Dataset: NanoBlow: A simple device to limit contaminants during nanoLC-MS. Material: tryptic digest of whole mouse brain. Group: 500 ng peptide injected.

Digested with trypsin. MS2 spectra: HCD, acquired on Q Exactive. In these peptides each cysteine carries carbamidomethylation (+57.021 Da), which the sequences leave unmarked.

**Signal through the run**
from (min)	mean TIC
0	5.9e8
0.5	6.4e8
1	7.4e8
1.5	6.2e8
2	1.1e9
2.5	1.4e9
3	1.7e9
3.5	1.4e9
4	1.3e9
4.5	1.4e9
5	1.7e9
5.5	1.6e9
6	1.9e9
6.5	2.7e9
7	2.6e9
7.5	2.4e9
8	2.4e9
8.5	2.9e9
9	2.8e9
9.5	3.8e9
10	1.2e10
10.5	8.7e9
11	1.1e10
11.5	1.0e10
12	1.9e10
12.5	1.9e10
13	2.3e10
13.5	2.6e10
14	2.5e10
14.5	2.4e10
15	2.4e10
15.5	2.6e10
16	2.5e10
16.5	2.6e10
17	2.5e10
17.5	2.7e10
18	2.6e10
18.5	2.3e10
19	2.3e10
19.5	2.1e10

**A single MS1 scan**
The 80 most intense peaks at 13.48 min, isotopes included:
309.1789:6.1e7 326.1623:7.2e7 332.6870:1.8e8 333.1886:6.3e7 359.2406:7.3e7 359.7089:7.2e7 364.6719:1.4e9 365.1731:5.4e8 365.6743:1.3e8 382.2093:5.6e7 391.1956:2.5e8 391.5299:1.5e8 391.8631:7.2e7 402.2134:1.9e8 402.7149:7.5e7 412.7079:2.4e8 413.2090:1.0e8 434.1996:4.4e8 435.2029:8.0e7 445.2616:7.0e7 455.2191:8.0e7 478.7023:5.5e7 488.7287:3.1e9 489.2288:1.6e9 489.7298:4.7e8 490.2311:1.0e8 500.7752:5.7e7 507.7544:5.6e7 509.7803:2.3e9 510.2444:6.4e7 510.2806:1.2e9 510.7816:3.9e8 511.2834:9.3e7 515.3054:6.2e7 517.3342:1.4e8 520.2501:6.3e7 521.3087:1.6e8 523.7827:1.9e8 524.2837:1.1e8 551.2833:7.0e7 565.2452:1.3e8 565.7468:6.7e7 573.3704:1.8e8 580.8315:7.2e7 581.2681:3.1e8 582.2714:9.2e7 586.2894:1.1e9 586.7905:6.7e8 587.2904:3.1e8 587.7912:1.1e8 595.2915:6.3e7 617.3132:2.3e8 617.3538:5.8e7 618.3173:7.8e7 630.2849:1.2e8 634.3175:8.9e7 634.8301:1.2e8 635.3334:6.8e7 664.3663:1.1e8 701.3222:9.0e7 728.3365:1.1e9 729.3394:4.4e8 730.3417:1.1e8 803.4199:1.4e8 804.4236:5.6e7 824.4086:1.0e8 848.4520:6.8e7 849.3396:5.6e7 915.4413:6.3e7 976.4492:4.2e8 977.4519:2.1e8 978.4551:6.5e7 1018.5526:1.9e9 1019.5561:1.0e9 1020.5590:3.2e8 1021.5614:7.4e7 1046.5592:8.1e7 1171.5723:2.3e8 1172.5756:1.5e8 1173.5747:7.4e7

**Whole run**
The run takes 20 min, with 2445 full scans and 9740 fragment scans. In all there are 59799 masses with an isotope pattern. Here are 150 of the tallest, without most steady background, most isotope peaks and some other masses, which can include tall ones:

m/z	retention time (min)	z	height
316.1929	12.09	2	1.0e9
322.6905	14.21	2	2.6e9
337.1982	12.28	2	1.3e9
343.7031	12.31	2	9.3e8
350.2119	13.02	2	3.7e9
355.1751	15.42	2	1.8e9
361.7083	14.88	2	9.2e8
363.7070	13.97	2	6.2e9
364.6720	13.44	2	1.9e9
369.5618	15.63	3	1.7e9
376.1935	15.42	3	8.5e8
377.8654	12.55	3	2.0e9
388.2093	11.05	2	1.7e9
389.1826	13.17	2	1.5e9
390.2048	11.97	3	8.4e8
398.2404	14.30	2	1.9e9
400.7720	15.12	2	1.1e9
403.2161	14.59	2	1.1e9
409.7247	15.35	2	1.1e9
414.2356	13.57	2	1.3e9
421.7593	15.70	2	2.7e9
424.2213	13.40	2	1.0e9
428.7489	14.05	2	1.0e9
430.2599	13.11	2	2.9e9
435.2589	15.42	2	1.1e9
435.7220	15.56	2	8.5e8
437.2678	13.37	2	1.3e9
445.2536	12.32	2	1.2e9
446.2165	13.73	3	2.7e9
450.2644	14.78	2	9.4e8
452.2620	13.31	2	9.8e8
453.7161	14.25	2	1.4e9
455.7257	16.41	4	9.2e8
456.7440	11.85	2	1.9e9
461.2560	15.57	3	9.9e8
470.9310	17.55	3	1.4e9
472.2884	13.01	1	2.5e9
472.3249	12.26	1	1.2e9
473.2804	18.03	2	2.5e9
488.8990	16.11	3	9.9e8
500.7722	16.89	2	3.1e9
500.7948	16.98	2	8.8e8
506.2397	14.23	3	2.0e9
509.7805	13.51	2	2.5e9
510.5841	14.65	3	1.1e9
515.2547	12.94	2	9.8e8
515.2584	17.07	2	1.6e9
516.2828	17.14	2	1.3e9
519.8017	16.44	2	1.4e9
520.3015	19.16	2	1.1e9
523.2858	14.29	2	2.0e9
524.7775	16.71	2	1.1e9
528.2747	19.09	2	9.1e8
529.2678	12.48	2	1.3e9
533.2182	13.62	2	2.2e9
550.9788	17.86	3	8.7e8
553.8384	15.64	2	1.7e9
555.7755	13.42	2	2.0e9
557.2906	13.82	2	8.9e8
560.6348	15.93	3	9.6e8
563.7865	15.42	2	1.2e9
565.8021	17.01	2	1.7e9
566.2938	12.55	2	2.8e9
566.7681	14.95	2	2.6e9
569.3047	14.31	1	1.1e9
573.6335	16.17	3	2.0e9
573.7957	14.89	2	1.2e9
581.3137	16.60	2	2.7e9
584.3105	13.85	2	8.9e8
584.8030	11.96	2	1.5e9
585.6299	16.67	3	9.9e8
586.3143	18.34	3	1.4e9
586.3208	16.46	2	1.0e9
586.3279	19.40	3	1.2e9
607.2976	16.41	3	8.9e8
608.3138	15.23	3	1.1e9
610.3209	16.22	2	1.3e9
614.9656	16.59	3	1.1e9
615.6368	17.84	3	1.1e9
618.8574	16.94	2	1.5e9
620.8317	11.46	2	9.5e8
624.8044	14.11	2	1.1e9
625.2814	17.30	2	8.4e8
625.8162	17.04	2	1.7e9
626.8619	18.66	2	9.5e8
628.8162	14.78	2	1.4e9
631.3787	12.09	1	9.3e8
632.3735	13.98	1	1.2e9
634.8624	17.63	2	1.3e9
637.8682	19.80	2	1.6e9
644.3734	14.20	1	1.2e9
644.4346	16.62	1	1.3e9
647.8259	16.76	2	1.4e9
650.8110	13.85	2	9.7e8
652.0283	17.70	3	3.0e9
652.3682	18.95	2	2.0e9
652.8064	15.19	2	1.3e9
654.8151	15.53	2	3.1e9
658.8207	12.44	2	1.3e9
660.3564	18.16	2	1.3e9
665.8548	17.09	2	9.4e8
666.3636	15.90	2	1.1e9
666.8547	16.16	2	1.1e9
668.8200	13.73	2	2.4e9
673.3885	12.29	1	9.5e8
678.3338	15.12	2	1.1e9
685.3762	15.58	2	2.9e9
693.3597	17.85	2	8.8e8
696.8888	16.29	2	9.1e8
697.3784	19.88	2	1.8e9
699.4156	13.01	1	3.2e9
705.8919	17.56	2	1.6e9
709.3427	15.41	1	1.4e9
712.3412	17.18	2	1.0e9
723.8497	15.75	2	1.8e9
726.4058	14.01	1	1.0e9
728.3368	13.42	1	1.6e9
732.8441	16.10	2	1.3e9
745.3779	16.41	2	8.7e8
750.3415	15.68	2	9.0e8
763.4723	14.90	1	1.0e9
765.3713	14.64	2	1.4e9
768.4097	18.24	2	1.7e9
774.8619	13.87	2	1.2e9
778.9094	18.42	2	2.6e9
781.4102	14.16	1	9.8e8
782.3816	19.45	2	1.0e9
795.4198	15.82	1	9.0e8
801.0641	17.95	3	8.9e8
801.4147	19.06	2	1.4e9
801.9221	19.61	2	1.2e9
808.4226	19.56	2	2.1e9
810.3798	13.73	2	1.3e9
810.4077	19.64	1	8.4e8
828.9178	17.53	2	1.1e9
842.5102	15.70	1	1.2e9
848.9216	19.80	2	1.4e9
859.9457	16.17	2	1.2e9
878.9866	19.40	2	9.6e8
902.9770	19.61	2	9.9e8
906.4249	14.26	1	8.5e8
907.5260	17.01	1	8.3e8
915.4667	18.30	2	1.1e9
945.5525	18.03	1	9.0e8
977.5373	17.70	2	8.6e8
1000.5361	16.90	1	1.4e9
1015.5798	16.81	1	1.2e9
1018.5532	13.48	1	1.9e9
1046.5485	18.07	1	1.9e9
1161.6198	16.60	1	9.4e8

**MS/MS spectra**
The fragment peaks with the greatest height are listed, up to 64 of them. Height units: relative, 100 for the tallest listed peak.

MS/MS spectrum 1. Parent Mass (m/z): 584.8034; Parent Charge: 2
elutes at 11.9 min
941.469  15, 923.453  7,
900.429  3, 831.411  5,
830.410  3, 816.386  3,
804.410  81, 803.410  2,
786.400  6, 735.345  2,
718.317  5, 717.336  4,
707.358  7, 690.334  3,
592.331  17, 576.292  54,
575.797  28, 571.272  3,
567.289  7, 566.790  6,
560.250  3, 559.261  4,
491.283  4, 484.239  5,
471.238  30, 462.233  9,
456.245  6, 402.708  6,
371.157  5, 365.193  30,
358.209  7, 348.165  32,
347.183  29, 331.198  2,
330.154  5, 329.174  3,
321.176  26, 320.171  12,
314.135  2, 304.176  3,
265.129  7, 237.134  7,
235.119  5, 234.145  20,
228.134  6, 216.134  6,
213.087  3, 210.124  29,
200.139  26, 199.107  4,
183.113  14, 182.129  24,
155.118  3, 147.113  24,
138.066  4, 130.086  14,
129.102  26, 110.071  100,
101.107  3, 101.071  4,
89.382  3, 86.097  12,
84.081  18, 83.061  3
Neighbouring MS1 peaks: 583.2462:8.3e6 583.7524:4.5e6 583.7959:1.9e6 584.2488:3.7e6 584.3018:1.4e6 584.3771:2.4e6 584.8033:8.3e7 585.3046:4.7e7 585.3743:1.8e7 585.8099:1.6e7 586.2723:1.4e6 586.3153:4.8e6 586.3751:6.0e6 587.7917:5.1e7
Candidate: QVHPDTGISSK 0.99
Explained peaks: 147.113 (y1); 234.145 (y2); 321.176 (y3); 491.283 (y5); 592.331 (y6); 707.358 (y7); 804.410 (y8); 402.708 (y8++); 941.469 (y9); 471.238 (y9++); 228.134 (b2); 365.193 (b3); 735.345 (b7); 129.102 (y1-H2O); 130.086 (y1-NH3); 216.134 (y2-H2O); 690.334 (y7-NH3); 786.400 (y8-H2O); 923.453 (y9-H2O); 462.233 (y9-H2O++); 210.124 (b2-H2O); 347.183 (b3-H2O); 348.165 (b3-NH3); 559.261 (b5-H2O); 560.250 (b5-NH3); 717.336 (b7-H2O); 718.317 (b7-NH3); 830.410 (b8-H2O); 101.071 (a1); 200.139 (a2); 575.797 (precursor-H2O++); 576.292 (precursor-NH3++); 213.087 (int(PD)); 235.119 (int(HP)); 237.134 (int(VH)); 314.135 (int(PDT)); 371.157 (int(PDTG)); 484.239 (int(PDTGI)); 571.272 (int(PDTGIS)); 84.081 (Imm-K-NH3); 86.097 (Imm-L/I); 101.107 (Imm-K); 110.071 (Imm-H)

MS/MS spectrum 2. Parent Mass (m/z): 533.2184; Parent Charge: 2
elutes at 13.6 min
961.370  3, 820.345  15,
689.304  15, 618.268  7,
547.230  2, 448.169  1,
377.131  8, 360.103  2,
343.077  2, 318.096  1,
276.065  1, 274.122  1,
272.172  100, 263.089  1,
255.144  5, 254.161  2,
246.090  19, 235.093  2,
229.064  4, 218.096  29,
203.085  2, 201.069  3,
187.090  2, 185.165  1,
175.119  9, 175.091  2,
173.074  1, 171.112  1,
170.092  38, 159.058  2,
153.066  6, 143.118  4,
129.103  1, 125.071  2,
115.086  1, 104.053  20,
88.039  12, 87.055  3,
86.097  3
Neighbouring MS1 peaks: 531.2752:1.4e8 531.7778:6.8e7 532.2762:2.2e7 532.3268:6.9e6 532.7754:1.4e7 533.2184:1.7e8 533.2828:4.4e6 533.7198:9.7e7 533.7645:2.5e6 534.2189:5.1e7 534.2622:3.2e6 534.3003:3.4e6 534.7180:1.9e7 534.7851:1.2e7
Candidate: NMMAACDPR 0.99
Explained peaks: 175.119 (y1); 272.172 (y2); 547.230 (y4); 274.122 (y4++); 618.268 (y5); 689.304 (y6); 820.345 (y7); 246.090 (b2); 377.131 (b3); 448.169 (b4); 254.161 (y2-H2O); 255.144 (y2-NH3); 229.064 (b2-NH3); 360.103 (b3-NH3); 87.055 (a1); 218.096 (a2); 175.091 (int(MA-CO)); 203.085 (int(MA)); 235.093 (int(MM-CO)); 263.089 (int(MM)); 276.065 (int(CD)); 88.039 (Imm-D); 104.053 (Imm-M)

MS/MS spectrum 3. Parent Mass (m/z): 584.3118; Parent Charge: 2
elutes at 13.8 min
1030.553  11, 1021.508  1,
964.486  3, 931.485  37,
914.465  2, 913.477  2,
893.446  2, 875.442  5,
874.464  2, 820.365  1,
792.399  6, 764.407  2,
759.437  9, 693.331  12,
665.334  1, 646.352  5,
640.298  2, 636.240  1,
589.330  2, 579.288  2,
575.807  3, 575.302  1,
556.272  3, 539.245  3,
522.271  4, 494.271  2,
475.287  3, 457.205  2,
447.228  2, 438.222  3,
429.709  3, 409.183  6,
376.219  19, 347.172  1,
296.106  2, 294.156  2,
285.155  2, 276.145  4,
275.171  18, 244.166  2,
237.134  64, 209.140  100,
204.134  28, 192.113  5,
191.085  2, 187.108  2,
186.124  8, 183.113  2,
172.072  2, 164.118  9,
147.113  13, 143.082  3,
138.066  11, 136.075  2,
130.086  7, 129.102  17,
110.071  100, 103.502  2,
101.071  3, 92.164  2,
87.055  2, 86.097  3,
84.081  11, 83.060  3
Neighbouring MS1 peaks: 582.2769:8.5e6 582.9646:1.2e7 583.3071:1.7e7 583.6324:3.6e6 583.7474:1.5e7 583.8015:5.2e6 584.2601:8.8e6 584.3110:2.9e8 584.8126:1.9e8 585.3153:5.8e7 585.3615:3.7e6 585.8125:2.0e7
Candidate: HVGDLGNVTAGK 0.99
Explained peaks: 147.113 (y1); 204.134 (y2); 275.171 (y3); 376.219 (y4); 475.287 (y5); 589.330 (y6); 646.352 (y7); 759.437 (y8); 874.464 (y9); 931.485 (y10); 1030.553 (y11); 237.134 (b2); 294.156 (b3); 409.183 (b4); 522.271 (b5); 579.288 (b6); 693.331 (b7); 347.172 (b7++); 792.399 (b8); 893.446 (b9); 447.228 (b9++); 964.486 (b10); 1021.508 (b11); 129.102 (y1-H2O); 130.086 (y1-NH3); 186.124 (y2-H2O); 187.108 (y2-NH3); 913.477 (y10-H2O); 914.465 (y10-NH3); 276.145 (b3-H2O); 875.442 (b9-H2O); 438.222 (b9-H2O++); 209.140 (a2); 494.271 (a5); 665.334 (a7); 764.407 (a8); 575.302 (precursor-H2O++); 172.072 (int(GN)); 285.155 (int(LGN)); 84.081 (Imm-K-NH3); 86.097 (Imm-L/I); 87.055 (Imm-N); 110.071 (Imm-H)

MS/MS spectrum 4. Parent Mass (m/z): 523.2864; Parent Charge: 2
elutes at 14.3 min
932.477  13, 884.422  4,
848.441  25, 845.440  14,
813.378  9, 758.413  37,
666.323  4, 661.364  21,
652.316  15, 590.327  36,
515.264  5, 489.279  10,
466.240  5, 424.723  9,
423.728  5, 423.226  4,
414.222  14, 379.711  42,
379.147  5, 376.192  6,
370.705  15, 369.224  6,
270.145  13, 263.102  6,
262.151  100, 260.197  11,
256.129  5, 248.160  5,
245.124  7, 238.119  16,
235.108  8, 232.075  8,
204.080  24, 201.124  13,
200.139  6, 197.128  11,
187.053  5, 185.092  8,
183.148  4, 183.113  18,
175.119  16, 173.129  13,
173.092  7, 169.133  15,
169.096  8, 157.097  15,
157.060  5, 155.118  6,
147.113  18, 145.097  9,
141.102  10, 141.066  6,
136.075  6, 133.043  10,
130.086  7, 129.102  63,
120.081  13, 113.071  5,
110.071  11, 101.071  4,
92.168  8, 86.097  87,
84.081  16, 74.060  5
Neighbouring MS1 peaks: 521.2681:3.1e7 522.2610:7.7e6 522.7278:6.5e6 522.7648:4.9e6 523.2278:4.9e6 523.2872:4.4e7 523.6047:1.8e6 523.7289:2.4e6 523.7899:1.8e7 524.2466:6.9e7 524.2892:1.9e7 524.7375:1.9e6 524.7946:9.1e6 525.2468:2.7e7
Candidate: LSSPATLNSR 0.99
Explained peaks: 175.119 (y1); 262.151 (y2); 376.192 (y3); 489.279 (y4); 590.327 (y5); 661.364 (y6); 758.413 (y7); 379.711 (y7++); 845.440 (y8); 423.226 (y8++); 932.477 (y9); 201.124 (b2); 245.124 (y2-NH3); 370.705 (y7-H2O++); 414.222 (y8-H2O++); 183.113 (b2-H2O); 270.145 (b3-H2O); 173.129 (a2); 141.102 (int(PA-CO)); 145.097 (int(AT-CO)); 157.097 (int(SP-CO)); 169.096 (int(PA)); 173.092 (int(AT)); 185.092 (int(SP)); 238.119 (int(SPA-H2O)); 256.129 (int(SPA)); 74.060 (Imm-T); 86.097 (Imm-L/I)

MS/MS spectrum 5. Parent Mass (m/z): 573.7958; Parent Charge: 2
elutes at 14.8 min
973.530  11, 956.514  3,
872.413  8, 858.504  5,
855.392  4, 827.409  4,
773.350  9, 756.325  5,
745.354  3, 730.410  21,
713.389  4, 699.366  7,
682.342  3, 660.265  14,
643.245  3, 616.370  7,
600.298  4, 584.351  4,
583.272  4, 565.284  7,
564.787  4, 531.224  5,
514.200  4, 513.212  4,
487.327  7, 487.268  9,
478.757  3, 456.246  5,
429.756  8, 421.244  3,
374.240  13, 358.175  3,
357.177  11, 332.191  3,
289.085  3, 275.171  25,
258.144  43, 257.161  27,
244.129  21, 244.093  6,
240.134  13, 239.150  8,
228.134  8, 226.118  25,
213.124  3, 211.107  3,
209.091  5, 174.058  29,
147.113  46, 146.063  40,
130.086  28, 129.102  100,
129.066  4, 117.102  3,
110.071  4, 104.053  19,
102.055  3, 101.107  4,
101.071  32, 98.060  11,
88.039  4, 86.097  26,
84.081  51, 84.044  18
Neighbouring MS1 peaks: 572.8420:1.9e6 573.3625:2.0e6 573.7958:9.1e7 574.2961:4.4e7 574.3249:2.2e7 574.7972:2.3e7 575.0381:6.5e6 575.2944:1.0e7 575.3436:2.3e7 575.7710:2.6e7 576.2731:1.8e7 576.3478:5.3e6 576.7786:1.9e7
Candidate: [+42.0106]-MDKNELVQK 0.99
Explained peaks: 147.113 (y1); 275.171 (y2); 374.240 (y3); 487.327 (y4); 616.370 (y5); 730.410 (y6); 858.504 (y7); 429.756 (y7++); 973.530 (y8); 487.268 (y8++); 174.058 (b1); 289.085 (b2); 531.224 (b4); 660.265 (b5); 773.350 (b6); 872.413 (b7); 129.102 (y1-H2O); 130.086 (y1-NH3); 257.161 (y2-H2O); 258.144 (y2-NH3); 713.389 (y6-NH3); 421.244 (y7-NH3++); 478.757 (y8-NH3++); 513.212 (b4-H2O); 514.200 (b4-NH3); 643.245 (b5-NH3); 756.325 (b6-NH3); 855.392 (b7-NH3); 146.063 (a1); 745.354 (a6); 564.787 (precursor-H2O++); 565.284 (precursor-NH3++); 228.134 (int(VQ)); 244.093 (int(NE)); 244.129 (int(DK)); 357.177 (int(NEL)); 358.175 (int(DKN)); 456.246 (int(NELV)); 84.044 (Imm-E-H2O); 84.081 (Imm-K-NH3); 86.097 (Imm-L/I); 88.039 (Imm-D); 101.071 (Imm-Q); 101.107 (Imm-K); 102.055 (Imm-E); 104.053 (Imm-M)

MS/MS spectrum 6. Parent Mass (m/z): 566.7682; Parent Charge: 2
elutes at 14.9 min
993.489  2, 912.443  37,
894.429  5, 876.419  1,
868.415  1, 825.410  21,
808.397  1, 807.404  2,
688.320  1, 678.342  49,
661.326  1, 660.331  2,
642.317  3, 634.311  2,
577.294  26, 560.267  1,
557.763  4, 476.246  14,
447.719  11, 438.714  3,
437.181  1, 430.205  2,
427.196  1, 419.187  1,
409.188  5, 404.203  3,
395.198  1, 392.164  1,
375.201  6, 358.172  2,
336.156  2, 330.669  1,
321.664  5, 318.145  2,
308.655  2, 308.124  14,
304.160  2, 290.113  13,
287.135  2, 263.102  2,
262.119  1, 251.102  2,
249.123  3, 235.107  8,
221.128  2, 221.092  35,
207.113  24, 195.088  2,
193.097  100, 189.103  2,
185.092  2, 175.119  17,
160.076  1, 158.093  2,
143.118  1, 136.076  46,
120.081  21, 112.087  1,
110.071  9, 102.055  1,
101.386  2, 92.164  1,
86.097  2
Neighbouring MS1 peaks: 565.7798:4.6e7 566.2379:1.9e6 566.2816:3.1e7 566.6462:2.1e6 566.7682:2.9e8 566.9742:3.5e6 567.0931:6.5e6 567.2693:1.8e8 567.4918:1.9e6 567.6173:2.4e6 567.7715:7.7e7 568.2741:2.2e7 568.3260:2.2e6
Candidate: GYSFTTTAER 0.99
Explained peaks: 175.119 (y1); 304.160 (y2); 375.201 (y3); 476.246 (y4); 577.294 (y5); 678.342 (y6); 825.410 (y7); 912.443 (y8); 221.092 (b2); 308.124 (b3); 158.093 (y1-NH3); 287.135 (y2-NH3); 358.172 (y3-NH3); 560.267 (y5-NH3); 660.331 (y6-H2O); 330.669 (y6-H2O++); 807.404 (y7-H2O); 404.203 (y7-H2O++); 894.429 (y8-H2O); 447.719 (y8-H2O++); 290.113 (b3-H2O); 437.181 (b4-H2O); 193.097 (a2); 557.763 (precursor-H2O++); 207.113 (int(SF-CO)); 221.128 (int(FT-CO)); 235.107 (int(SF)); 249.123 (int(FT)); 251.102 (int(YS)); 318.145 (int(SFT-H2O)); 336.156 (int(SFT)); 102.055 (Imm-E); 112.087 (Imm-R-NH3); 120.081 (Imm-F); 136.076 (Imm-Y)

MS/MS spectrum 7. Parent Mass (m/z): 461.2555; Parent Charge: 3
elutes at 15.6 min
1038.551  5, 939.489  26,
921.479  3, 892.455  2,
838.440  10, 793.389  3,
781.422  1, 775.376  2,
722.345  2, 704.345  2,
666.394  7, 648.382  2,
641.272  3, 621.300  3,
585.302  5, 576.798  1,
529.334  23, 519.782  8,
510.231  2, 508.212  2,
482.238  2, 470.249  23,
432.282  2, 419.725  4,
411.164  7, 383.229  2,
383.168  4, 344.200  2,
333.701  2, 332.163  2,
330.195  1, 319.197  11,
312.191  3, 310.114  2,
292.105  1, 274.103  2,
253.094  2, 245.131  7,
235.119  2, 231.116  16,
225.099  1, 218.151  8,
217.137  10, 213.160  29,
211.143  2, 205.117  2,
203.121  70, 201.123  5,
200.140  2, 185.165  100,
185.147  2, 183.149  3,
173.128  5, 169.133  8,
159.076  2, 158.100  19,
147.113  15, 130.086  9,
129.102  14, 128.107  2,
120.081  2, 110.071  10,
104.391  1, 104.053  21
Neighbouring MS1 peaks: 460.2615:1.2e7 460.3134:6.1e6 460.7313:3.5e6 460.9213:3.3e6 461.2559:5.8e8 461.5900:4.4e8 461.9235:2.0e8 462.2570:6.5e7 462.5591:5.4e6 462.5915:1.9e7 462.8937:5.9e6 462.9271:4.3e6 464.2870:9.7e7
Candidate: VIMVTGDHPITAK 0.99
Explained peaks: 147.113 (y1); 218.151 (y2); 319.197 (y3); 432.282 (y4); 529.334 (y5); 666.394 (y6); 333.701 (y6++); 781.422 (y7); 838.440 (y8); 419.725 (y8++); 939.489 (y9); 470.249 (y9++); 1038.551 (y10); 519.782 (y10++); 585.302 (y11++); 213.160 (b2); 344.200 (b3); 129.102 (y1-H2O); 130.086 (y1-NH3); 200.140 (y2-H2O); 201.123 (y2-NH3); 648.382 (y6-H2O); 921.479 (y9-H2O); 185.165 (a2); 159.076 (int(TG)); 183.149 (int(PI-CO)); 203.121 (int(MV-CO)); 211.143 (int(PI)); 217.137 (int(IM-CO)); 225.099 (int(DH-CO)); 231.116 (int(MV)); 235.119 (int(HP)); 245.131 (int(IM)); 253.094 (int(DH)); 274.103 (int(TGD)); 310.114 (int(GDH)); 312.191 (int(PIT)); 332.163 (int(MVT)); 383.229 (int(PITA)); 411.164 (int(TGDH)); 104.053 (Imm-M); 110.071 (Imm-H)

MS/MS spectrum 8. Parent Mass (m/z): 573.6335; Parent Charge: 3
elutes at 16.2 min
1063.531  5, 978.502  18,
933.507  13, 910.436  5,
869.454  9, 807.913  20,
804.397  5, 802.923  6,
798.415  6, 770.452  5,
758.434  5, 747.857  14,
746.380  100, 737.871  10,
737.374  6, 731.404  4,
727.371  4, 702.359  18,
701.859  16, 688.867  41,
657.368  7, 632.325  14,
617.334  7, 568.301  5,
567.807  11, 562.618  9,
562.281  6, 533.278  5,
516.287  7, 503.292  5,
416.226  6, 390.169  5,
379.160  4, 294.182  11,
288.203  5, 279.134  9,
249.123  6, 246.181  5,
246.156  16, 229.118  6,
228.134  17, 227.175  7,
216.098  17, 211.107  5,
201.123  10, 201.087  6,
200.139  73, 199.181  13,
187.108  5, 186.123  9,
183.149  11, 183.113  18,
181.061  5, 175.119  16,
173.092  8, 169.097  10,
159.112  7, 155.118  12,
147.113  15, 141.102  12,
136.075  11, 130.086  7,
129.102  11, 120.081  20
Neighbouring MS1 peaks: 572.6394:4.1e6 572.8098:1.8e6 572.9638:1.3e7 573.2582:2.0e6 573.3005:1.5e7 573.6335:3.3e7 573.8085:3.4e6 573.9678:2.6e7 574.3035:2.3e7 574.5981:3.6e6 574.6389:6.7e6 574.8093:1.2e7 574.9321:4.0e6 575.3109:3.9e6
Candidate: NLDIERPTYTNLNR 0.99
Explained peaks: 175.119 (y1); 516.287 (y4); 617.334 (y5); 978.502 (y8); 567.807 (y9++); 632.325 (y10++); 688.867 (y11++); 746.380 (y12++); 802.923 (y13++); 228.134 (b2); 737.374 (y12-H2O++); 737.871 (y12-NH3++); 211.107 (b2-NH3); 200.139 (a2); 201.123 (int(LD-CO)); 216.098 (int(TN)); 229.118 (int(LD)); 379.160 (int(YTN)); 136.075 (Imm-Y)

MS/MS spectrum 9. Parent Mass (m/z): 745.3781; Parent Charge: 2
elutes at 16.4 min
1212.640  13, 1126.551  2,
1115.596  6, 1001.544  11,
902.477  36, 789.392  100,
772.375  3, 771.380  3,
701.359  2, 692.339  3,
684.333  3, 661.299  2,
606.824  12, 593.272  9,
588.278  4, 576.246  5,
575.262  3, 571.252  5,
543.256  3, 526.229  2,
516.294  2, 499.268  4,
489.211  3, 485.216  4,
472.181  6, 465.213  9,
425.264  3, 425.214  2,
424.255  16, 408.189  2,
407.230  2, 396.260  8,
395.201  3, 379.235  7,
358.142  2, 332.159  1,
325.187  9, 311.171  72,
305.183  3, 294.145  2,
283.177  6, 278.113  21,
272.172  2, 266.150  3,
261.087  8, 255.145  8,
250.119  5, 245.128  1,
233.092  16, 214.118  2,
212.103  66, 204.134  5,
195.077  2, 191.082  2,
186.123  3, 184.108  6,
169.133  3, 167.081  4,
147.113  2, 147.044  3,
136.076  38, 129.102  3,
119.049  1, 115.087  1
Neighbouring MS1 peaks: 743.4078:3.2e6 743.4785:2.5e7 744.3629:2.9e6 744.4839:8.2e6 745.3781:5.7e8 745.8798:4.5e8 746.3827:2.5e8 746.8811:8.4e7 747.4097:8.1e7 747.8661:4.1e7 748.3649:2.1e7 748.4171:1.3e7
Candidate: YNPNVLPVQCTGK 0.99
Explained peaks: 147.113 (y1); 204.134 (y2); 305.183 (y3); 465.213 (y4); 593.272 (y5); 692.339 (y6); 789.392 (y7); 395.201 (y7++); 902.477 (y8); 1001.544 (y9); 1115.596 (y10); 1212.640 (y11); 606.824 (y11++); 278.113 (b2); 489.211 (b4); 588.278 (b5); 701.359 (b6); 129.102 (y1-H2O); 186.123 (y2-H2O); 575.262 (y5-H2O); 576.246 (y5-NH3); 771.380 (y7-H2O); 261.087 (b2-NH3); 358.142 (b3-NH3); 472.181 (b4-NH3); 571.252 (b5-NH3); 684.333 (b6-NH3); 250.119 (a2); 184.108 (int(NP-CO)); 212.103 (int(NP)); 214.118 (int(NV)); 311.171 (int(PNV)); 325.187 (int(PVQ)); 424.255 (int(PNVL)); 425.214 (int(NPNV)); 485.216 (int(PVQC)); 136.076 (Imm-Y)

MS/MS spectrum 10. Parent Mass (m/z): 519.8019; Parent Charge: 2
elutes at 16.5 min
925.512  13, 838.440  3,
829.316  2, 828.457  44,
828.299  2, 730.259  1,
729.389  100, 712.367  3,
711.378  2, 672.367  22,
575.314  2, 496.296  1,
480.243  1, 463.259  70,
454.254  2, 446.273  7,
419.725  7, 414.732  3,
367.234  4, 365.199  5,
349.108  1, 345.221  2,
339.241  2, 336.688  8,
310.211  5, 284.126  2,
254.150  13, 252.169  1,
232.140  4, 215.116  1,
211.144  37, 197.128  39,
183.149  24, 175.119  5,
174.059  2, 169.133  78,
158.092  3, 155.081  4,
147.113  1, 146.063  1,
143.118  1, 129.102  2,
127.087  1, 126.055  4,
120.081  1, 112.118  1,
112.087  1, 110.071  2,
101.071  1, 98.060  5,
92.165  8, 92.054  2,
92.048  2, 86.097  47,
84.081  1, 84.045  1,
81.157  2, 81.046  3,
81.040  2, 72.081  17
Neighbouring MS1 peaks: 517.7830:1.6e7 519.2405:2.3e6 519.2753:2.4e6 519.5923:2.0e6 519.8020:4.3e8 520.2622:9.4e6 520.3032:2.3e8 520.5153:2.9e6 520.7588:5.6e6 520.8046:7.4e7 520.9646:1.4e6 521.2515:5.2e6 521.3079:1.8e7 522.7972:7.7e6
Candidate: IPVGPETLGR 0.99
Explained peaks: 175.119 (y1); 232.140 (y2); 345.221 (y3); 446.273 (y4); 575.314 (y5); 672.367 (y6); 336.688 (y6++); 729.389 (y7); 365.199 (y7++); 828.457 (y8); 414.732 (y8++); 925.512 (y9); 463.259 (y9++); 211.144 (b2); 310.211 (b3); 367.234 (b4); 158.092 (y1-NH3); 215.116 (y2-NH3); 711.378 (y7-H2O); 712.367 (y7-NH3); 454.254 (y9-H2O++); 183.149 (a2); 339.241 (a4); 127.087 (int(GP-CO)); 155.081 (int(GP)); 169.133 (int(PV-CO)); 197.128 (int(PV)); 254.150 (int(PVG)); 284.126 (int(GPE)); 480.243 (int(PVGPE)); 72.081 (Imm-V); 84.045 (Imm-E-H2O); 86.097 (Imm-L/I); 112.087 (Imm-R-NH3)

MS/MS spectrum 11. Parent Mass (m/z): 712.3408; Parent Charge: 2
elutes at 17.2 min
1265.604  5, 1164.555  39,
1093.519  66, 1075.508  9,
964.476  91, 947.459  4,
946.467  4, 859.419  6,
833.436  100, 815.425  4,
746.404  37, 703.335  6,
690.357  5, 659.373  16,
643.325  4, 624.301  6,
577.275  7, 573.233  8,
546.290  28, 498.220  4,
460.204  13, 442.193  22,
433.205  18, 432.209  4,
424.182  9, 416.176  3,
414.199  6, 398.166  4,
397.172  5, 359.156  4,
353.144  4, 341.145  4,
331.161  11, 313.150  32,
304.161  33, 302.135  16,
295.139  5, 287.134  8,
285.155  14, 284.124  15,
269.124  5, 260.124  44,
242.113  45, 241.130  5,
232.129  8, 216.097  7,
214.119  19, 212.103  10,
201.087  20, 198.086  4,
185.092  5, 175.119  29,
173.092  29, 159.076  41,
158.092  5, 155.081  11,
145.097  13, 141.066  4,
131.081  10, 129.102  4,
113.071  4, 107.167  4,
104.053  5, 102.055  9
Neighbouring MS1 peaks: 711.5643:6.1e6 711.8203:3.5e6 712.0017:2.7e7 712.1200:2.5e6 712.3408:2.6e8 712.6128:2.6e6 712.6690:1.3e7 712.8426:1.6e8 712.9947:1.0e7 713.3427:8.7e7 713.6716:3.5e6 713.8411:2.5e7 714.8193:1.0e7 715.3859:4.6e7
Candidate: TGTAEMSSILEER 0.99
Explained peaks: 175.119 (y1); 304.161 (y2); 433.205 (y3); 546.290 (y4); 659.373 (y5); 746.404 (y6); 833.436 (y7); 964.476 (y8); 1093.519 (y9); 1164.555 (y10); 1265.604 (y11); 159.076 (b2); 260.124 (b3); 331.161 (b4); 460.204 (b5); 158.092 (y1-NH3); 287.134 (y2-NH3); 416.176 (y3-NH3); 815.425 (y7-H2O); 946.467 (y8-H2O); 947.459 (y8-NH3); 1075.508 (y9-H2O); 624.301 (y11-H2O++); 141.066 (b2-H2O); 242.113 (b3-H2O); 313.150 (b4-H2O); 442.193 (b5-H2O); 573.233 (b6-H2O); 131.081 (a2); 232.129 (a3); 432.209 (a5); 703.335 (precursor-H2O++); 145.097 (int(TA-CO)); 155.081 (int(TA-H2O)); 173.092 (int(TA)); 201.087 (int(AE)); 284.124 (int(TAE-H2O)); 302.135 (int(TAE)); 359.156 (int(GTAE)); 102.055 (Imm-E); 104.053 (Imm-M)

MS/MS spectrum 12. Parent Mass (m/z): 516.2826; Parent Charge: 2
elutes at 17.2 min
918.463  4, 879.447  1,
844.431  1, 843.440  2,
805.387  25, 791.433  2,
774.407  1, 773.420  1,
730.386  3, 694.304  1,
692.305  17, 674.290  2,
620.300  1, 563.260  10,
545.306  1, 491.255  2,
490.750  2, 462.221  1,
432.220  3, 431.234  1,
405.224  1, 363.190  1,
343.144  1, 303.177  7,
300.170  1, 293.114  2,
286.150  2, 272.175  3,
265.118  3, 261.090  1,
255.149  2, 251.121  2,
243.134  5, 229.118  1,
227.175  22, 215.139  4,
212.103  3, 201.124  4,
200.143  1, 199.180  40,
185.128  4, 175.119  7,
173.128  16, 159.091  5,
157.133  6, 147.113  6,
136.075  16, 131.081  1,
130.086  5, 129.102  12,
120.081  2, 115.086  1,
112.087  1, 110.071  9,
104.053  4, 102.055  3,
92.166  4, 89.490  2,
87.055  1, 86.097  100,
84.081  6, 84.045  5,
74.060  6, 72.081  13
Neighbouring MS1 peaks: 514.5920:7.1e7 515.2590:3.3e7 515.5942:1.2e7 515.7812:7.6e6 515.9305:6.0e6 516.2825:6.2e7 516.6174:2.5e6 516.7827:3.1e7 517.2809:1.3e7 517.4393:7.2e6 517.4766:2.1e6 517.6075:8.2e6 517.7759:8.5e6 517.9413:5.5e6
Candidate: LLIEMEQR 0.99
Explained peaks: 175.119 (y1); 303.177 (y2); 432.220 (y3); 563.260 (y4); 692.305 (y5); 805.387 (y6); 918.463 (y7); 227.175 (b2); 286.150 (y2-NH3); 674.290 (y5-H2O); 199.180 (a2); 215.139 (int(IE-CO)); 243.134 (int(IE)); 261.090 (int(EM)); 84.045 (Imm-E-H2O); 86.097 (Imm-L/I); 102.055 (Imm-E); 104.053 (Imm-M); 112.087 (Imm-R-NH3)

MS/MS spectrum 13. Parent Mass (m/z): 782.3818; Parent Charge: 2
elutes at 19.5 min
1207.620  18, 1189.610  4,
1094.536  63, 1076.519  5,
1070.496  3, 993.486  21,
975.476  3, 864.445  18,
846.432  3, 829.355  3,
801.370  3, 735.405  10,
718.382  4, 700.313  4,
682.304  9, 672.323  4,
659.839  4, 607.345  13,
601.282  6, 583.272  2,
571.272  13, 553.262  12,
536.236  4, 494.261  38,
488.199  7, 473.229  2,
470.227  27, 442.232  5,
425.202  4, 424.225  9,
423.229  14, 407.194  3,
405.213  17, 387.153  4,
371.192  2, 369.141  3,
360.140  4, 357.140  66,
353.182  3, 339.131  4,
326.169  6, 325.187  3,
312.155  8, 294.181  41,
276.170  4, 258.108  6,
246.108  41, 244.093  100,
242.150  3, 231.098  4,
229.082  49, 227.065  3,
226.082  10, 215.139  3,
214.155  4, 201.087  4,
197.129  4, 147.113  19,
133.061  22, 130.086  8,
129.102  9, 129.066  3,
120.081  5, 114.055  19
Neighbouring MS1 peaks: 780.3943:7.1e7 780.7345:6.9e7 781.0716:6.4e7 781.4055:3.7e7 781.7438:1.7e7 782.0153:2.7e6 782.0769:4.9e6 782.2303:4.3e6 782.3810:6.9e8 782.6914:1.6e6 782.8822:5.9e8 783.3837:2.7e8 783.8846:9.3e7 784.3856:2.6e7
Candidate: [+42.0106]-ADQLTEEQIAEFK 0.99
Explained peaks: 147.113 (y1); 294.181 (y2); 494.261 (y4); 607.345 (y5); 735.405 (y6); 864.445 (y7); 993.486 (y8); 1094.536 (y9); 1207.620 (y10); 114.055 (b1); 229.082 (b2); 357.140 (b3); 470.227 (b4); 571.272 (b5); 700.313 (b6); 829.355 (b7); 1070.496 (b9); 129.102 (y1-H2O); 130.086 (y1-NH3); 276.170 (y2-H2O); 405.213 (y3-H2O); 718.382 (y6-NH3); 846.432 (y7-H2O); 975.476 (y8-H2O); 1076.519 (y9-H2O); 1189.610 (y10-H2O); 339.131 (b3-H2O); 553.262 (b5-H2O); 682.304 (b6-H2O); 201.087 (a2); 442.232 (a4); 672.323 (a6); 197.129 (int(LT-H2O)); 214.155 (int(QL-CO)); 215.139 (int(LT)); 231.098 (int(TE)); 242.150 (int(QL)); 244.093 (int(DQ)); 258.108 (int(EQ)); 353.182 (int(EQI-H2O)); 360.140 (int(TEE)); 369.141 (int(EEQ-H2O)); 371.192 (int(EQI)); 387.153 (int(EEQ)); 488.199 (int(TEEQ)); 120.081 (Imm-F)

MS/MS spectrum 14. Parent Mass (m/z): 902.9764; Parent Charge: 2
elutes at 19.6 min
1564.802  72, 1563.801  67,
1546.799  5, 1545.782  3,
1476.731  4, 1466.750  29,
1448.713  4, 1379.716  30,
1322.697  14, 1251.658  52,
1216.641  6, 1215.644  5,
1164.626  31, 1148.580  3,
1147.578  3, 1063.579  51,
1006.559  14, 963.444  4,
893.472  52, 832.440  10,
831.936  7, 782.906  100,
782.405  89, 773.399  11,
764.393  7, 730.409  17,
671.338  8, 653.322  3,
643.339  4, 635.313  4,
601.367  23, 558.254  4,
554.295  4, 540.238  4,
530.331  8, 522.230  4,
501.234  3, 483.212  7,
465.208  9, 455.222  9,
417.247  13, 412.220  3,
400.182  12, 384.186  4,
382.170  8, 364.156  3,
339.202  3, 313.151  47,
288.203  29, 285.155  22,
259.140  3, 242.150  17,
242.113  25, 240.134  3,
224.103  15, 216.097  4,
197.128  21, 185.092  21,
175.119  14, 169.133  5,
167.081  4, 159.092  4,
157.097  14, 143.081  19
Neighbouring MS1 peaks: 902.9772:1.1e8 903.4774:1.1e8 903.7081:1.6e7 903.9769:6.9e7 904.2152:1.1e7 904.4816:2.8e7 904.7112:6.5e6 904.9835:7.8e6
Candidate: AAVPSGASTGIYEALELR 0.99
Explained peaks: 175.119 (y1); 288.203 (y2); 417.247 (y3); 530.331 (y4); 601.367 (y5); 730.409 (y6); 893.472 (y7); 1006.559 (y8); 1063.579 (y9); 1164.626 (y10); 1251.658 (y11); 1322.697 (y12); 1379.716 (y13); 1466.750 (y14); 1563.801 (y15); 782.405 (y15++); 831.936 (y16++); 143.081 (b2); 242.150 (b3); 339.202 (b4); 554.295 (b7); 1545.782 (y15-H2O); 773.399 (y15-H2O++); 157.097 (int(PS-CO)); 167.081 (int(PS-H2O)); 169.133 (int(VP-CO)); 185.092 (int(PS)); 197.128 (int(VP)); 216.097 (int(SGA)); 224.103 (int(PSG-H2O)); 242.113 (int(PSG)); 313.151 (int(PSGA)); 400.182 (int(PSGAS)); 501.234 (int(PSGAST)); 782.906 (y15++ isotope); 832.440 (y16++ isotope); 1546.799 (y15-H2O isotope); 1564.802 (y15 isotope)

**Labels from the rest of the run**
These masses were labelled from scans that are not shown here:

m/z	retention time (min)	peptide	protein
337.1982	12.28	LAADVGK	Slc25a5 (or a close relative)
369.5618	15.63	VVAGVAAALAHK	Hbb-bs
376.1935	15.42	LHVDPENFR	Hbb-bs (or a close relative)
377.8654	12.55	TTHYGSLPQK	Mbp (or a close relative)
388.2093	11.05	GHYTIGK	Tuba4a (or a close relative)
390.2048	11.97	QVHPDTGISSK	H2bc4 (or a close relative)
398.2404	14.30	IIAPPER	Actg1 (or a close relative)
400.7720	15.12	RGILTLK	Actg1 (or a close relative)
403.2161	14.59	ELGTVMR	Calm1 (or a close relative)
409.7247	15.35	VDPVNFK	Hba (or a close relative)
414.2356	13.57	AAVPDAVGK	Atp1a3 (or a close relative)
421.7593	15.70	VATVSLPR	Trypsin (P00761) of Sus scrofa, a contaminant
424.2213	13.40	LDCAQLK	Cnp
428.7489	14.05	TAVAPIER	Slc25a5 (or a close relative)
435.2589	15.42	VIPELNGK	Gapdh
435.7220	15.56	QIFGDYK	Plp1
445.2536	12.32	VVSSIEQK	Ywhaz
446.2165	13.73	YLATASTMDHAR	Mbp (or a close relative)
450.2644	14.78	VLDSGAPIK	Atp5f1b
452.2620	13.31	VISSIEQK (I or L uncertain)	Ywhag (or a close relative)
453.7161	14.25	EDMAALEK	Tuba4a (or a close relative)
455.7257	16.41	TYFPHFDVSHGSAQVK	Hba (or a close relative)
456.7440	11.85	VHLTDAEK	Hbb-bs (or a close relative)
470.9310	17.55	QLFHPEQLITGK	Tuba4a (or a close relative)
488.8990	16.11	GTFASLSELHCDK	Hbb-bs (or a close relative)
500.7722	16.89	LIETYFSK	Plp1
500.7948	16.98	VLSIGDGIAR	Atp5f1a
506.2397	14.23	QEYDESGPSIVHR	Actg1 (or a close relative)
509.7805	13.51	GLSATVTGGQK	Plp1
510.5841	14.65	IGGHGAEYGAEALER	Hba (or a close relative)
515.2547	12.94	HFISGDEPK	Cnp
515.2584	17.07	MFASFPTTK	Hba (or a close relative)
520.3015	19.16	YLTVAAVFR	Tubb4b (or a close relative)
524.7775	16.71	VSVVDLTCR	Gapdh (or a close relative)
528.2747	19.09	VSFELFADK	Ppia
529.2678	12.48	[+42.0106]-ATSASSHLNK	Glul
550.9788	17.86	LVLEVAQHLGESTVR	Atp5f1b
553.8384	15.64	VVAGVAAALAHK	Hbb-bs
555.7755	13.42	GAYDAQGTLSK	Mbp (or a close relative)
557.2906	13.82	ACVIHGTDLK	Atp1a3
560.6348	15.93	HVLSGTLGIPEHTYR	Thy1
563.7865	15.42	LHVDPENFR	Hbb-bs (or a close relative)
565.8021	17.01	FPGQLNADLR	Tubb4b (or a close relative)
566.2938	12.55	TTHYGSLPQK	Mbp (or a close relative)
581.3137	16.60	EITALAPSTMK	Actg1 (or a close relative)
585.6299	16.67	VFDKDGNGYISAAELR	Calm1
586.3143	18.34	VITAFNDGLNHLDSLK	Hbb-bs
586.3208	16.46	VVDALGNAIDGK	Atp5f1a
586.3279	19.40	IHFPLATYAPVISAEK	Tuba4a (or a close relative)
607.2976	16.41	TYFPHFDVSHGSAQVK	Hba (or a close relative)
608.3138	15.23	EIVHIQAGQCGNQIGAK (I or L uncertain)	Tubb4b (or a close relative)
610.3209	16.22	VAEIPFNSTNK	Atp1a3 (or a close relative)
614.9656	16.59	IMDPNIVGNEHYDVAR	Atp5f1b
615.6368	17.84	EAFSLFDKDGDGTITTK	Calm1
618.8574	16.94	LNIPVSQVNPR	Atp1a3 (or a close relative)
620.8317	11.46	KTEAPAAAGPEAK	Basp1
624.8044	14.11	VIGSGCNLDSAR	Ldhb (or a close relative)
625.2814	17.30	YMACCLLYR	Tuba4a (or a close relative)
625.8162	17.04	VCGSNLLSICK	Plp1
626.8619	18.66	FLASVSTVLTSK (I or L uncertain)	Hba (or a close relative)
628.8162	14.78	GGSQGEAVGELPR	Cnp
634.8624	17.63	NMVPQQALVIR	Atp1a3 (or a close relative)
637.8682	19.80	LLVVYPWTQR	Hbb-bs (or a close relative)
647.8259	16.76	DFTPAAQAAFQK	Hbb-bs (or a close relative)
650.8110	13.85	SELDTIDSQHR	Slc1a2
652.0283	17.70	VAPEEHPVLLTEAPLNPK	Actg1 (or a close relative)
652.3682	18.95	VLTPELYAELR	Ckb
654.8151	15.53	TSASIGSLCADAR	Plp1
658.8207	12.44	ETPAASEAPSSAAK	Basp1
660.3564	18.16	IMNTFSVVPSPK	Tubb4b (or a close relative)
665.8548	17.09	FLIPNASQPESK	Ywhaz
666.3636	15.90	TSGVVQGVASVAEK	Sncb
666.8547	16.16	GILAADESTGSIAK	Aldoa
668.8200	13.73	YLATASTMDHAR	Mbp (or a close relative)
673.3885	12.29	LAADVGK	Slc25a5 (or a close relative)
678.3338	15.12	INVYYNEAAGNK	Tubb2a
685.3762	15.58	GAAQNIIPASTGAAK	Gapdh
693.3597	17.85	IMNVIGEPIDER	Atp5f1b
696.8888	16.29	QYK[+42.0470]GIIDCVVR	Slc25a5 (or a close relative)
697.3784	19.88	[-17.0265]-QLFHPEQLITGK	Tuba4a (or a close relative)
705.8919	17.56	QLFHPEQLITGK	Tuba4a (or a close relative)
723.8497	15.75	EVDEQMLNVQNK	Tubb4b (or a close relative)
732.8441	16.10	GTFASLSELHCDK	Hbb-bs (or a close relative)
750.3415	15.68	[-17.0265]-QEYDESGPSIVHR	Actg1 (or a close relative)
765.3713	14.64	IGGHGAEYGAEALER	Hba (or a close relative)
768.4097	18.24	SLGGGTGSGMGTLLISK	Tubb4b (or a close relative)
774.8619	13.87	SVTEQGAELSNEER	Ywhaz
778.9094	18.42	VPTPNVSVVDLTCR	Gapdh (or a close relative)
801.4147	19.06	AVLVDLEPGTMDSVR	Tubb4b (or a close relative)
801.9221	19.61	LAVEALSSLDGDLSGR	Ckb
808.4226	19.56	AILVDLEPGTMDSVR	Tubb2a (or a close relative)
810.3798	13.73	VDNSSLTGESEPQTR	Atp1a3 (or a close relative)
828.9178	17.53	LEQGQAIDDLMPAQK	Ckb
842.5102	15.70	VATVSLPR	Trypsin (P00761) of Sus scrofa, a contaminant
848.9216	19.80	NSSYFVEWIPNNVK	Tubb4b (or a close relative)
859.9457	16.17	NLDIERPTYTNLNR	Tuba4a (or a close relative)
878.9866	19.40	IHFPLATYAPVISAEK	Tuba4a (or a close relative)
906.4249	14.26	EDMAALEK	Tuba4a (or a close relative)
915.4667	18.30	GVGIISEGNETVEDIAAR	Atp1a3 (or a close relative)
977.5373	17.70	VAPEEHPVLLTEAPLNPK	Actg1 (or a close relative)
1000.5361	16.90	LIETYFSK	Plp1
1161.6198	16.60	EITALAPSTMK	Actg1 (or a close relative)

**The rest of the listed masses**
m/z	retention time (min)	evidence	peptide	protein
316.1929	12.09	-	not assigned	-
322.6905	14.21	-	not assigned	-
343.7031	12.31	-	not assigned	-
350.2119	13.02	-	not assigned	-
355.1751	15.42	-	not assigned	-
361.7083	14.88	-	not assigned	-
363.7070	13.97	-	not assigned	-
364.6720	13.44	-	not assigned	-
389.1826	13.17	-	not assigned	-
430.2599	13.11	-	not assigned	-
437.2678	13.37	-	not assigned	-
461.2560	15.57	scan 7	VIMVTGDHPITAK	Atp1a3 (or a close relative)
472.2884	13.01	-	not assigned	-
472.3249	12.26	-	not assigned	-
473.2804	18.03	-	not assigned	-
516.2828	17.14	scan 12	LLIEMEQR	Ckb
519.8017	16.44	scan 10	IPVGPETLGR	Atp5f1b
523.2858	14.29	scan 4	LSSPATLNSR	Trypsin (P00761) of Sus scrofa, a contaminant
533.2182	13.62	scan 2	NMMAACDPR	Tubb4b (or a close relative)
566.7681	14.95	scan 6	GYSFTTTAER	Actg1 (or a close relative)
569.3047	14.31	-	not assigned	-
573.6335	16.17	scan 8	NLDIERPTYTNLNR	Tuba4a (or a close relative)
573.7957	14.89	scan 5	[+42.0106]-MDKNELVQK	Ywhaz
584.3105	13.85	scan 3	HVGDLGNVTAGK	Sod1
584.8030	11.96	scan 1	QVHPDTGISSK	H2bc4 (or a close relative)
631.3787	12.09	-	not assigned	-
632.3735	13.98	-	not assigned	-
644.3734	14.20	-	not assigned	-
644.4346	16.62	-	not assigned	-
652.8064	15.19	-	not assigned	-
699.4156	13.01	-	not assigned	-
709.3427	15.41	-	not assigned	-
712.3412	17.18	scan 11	TGTAEMSSILEER	Atp5f1a
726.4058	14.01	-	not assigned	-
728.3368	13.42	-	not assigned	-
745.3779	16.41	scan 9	YNPNVLPVQCTGK	Atp1b1
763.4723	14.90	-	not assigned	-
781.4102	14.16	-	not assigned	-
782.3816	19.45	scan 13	[+42.0106]-ADQLTEEQIAEFK	Calm1 (or a close relative)
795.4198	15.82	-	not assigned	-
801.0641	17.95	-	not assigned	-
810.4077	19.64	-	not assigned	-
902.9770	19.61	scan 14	AAVPSGASTGIYEALELR	Eno2 (or a close relative)
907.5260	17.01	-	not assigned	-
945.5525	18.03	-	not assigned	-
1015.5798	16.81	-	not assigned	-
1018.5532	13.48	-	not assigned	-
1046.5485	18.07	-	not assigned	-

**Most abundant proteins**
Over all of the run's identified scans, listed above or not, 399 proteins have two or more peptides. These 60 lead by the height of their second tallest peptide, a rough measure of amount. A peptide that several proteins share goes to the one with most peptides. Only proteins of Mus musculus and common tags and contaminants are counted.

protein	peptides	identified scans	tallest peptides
Myelin proteolipid protein (Plp1, P60202)	7	23	3.1e9 3.1e9 2.5e9
Actin, cytoplasmic 2 (Actg1, P63260) (or a close relative)	21	74	3.1e9 3.0e9 2.7e9
Isoform 4 of Myelin basic protein (Mbp, P04370-4)	21	218	4.2e9 2.8e9 2.7e9
Glyceraldehyde-3-phosphate dehydrogenase (Gapdh, P16858)	17	87	2.9e9 2.6e9 1.3e9
Tubulin beta-4B chain (Tubb4b, P68372)	26	92	2.6e9 2.5e9 2.2e9
Tubulin alpha-4A chain (Tuba4a, P68368)	20	69	2.6e9 2.0e9 1.8e9
Trypsin (P00761, Sus scrofa), a common contaminant	4	7	2.7e9 2.0e9 2.3e8
Beta-globin (Hbb-bs, A8DUK4)	12	33	2.8e9 1.9e9 1.7e9
Histone H2A type 1-B (H2ac4, C0HKE1) (or a close relative)	6	40	2.7e9 1.6e9 2.8e8
Histone H2B type 1-C/E/G (H2bc4, Q6ZWY9) (or a close relative)	7	64	2.1e9 1.5e9 9.7e8
Hemoglobin subunit alpha (Hba, P01942)	9	39	1.6e9 1.4e9 1.1e9
Sodium/potassium-transporting ATPase subunit alpha-3 (Atp1a3, Q6PIC6)	48	108	1.5e9 1.3e9 1.3e9
Creatine kinase B-type (Ckb, Q04447)	16	82	2.0e9 1.3e9 1.2e9
14-3-3 protein zeta/delta (Ywhaz, P63101)	12	34	1.2e9 1.2e9 1.2e9
Fructose-bisphosphate aldolase A (Aldoa, P05064)	29	64	1.7e9 1.1e9 8.1e8
ATP synthase F(1) complex catalytic subunit beta, mitochondrial (Atp5f1b, P56480)	15	33	1.4e9 1.1e9 9.4e8
Calmodulin-1 (Calm1, P0DP26)	10	33	1.1e9 1.1e9 1.0e9
Tubulin beta-2A chain (Tubb2a, Q7TMM9)	9	17	2.1e9 1.1e9 8.3e8
ATP synthase F(1) complex subunit alpha, mitochondrial (Atp5f1a, Q03265)	24	108	1.0e9 1.0e9 8.8e8
2',3'-cyclic-nucleotide 3'-phosphodiesterase (Cnp, P16330)	24	61	1.4e9 1.0e9 9.8e8
Dihydropyrimidinase-related protein 2 (Dpysl2, O08553)	24	57	1.6e9 1.0e9 8.9e8
ADP/ATP translocase 2 (Slc25a5, P51881)	17	31	1.3e9 1.0e9 9.1e8
Brain acid soluble protein 1 (Basp1, Q91XV3)	14	34	1.3e9 9.5e8 6.4e8
Sodium/potassium-transporting ATPase subunit beta-1 (Atp1b1, P14094)	12	60	1.4e9 8.7e8 6.7e8
Peptidyl-prolyl cis-trans isomerase A (Ppia, P17742)	8	18	9.1e8 8.3e8 8.3e8
Malate dehydrogenase, mitochondrial (Mdh2, P08249)	15	30	9.5e8 8.2e8 7.1e8
Histone H4 (H4c1, P62806)	5	11	8.3e8 8.1e8 7.7e8
Alpha-enolase (Eno1, P17182)	15	31	7.9e8 7.9e8 7.5e8
Pyruvate kinase PKM (Pkm, P52480)	30	82	8.0e8 7.6e8 6.9e8
Non-selective voltage-gated ion channel VDAC1 (Vdac1, Q60932)	14	29	7.8e8 7.5e8 6.7e8
Malate dehydrogenase, cytoplasmic (Mdh1, P14152)	11	22	9.7e8 7.5e8 6.7e8
Tubulin alpha-1A chain (Tuba1a, P68369) (or a close relative)	2	4	1.6e9 7.3e8
Neurofilament light polypeptide (Nefl, P08551)	24	42	7.7e8 7.1e8 4.1e8
Excitatory amino acid transporter 2 (Slc1a2, P43006)	13	41	9.7e8 7.1e8 6.6e8
Heat shock cognate 71 kDa protein (Hspa8, P63017)	38	85	7.4e8 6.9e8 6.0e8
Aspartate aminotransferase, mitochondrial (Got2, P05202)	21	33	1.0e9 6.8e8 4.6e8
Neuronal membrane glycoprotein M6-a (Gpm6a, P35802)	4	9	6.8e8 6.8e8 3.8e8
L-lactate dehydrogenase B chain (Ldhb, P16125)	11	17	1.1e9 6.6e8 6.5e8
Glutamine synthetase (Glul, P15105)	15	25	1.3e9 6.5e8 5.0e8
Elongation factor 1-alpha 1 (Eef1a1, P10126)	9	17	8.0e8 6.5e8 3.1e8
Syntaxin-binding protein 1 (Stxbp1, O08599)	26	53	7.1e8 6.4e8 6.1e8
Calcium/calmodulin-dependent protein kinase type II subunit alpha (Camk2a, P11798)	16	25	6.6e8 6.3e8 6.0e8
Alpha-synuclein (Snca, O55042)	7	11	6.7e8 6.2e8 5.1e8
Neurofilament medium polypeptide (Nefm, P08553)	36	54	6.6e8 6.1e8 3.1e8
Gamma-enolase (Eno2, P17183)	18	39	9.9e8 6.1e8 5.9e8
Histone H3.3 (H3-3a, P84244) (or a close relative)	6	15	8.2e8 6.1e8 5.5e8
ADP/ATP translocase 1 (Slc25a4, P48962)	6	11	6.3e8 6.1e8 4.2e8
Guanine nucleotide-binding protein G(I)/G(S)/G(T) subunit beta-1 (Gnb1, P62874)	12	21	6.3e8 6.0e8 4.2e8
Thy-1 membrane glycoprotein (Thy1, P01831)	4	8	9.6e8 5.8e8 5.0e8
Guanine nucleotide-binding protein G(o) subunit alpha (Gnao1, P18872)	14	21	7.0e8 5.7e8 4.1e8
Histone H1.3 (H1-3, P43277)	6	27	6.2e8 5.6e8 4.3e8
Tubulin beta-4A chain (Tubb4a, Q9D6F9)	3	7	5.5e8 5.4e8 4.1e8
14-3-3 protein gamma (Ywhag, P61982)	11	26	9.8e8 5.3e8 4.9e8
Triosephosphate isomerase (Tpi1, P17751)	13	25	7.6e8 5.3e8 4.1e8
Beta-synuclein (Sncb, Q91ZZ3)	3	11	1.1e9 5.1e8 2.1e8
Sodium/potassium-transporting ATPase subunit alpha-2 (Atp1a2, Q6PIE5)	24	39	7.8e8 5.0e8 4.4e8
14-3-3 protein epsilon (Ywhae, P62259)	9	10	6.5e8 4.9e8 3.9e8
Macrophage migration inhibitory factor (Mif, P34884)	3	5	6.2e8 4.9e8 4.2e8
Synapsin-1 (Syn1, O88935)	26	95	5.6e8 4.8e8 4.1e8
Heat shock protein HSP 90-alpha (Hsp90aa1, P07901)	25	31	4.9e8 4.7e8 4.6e8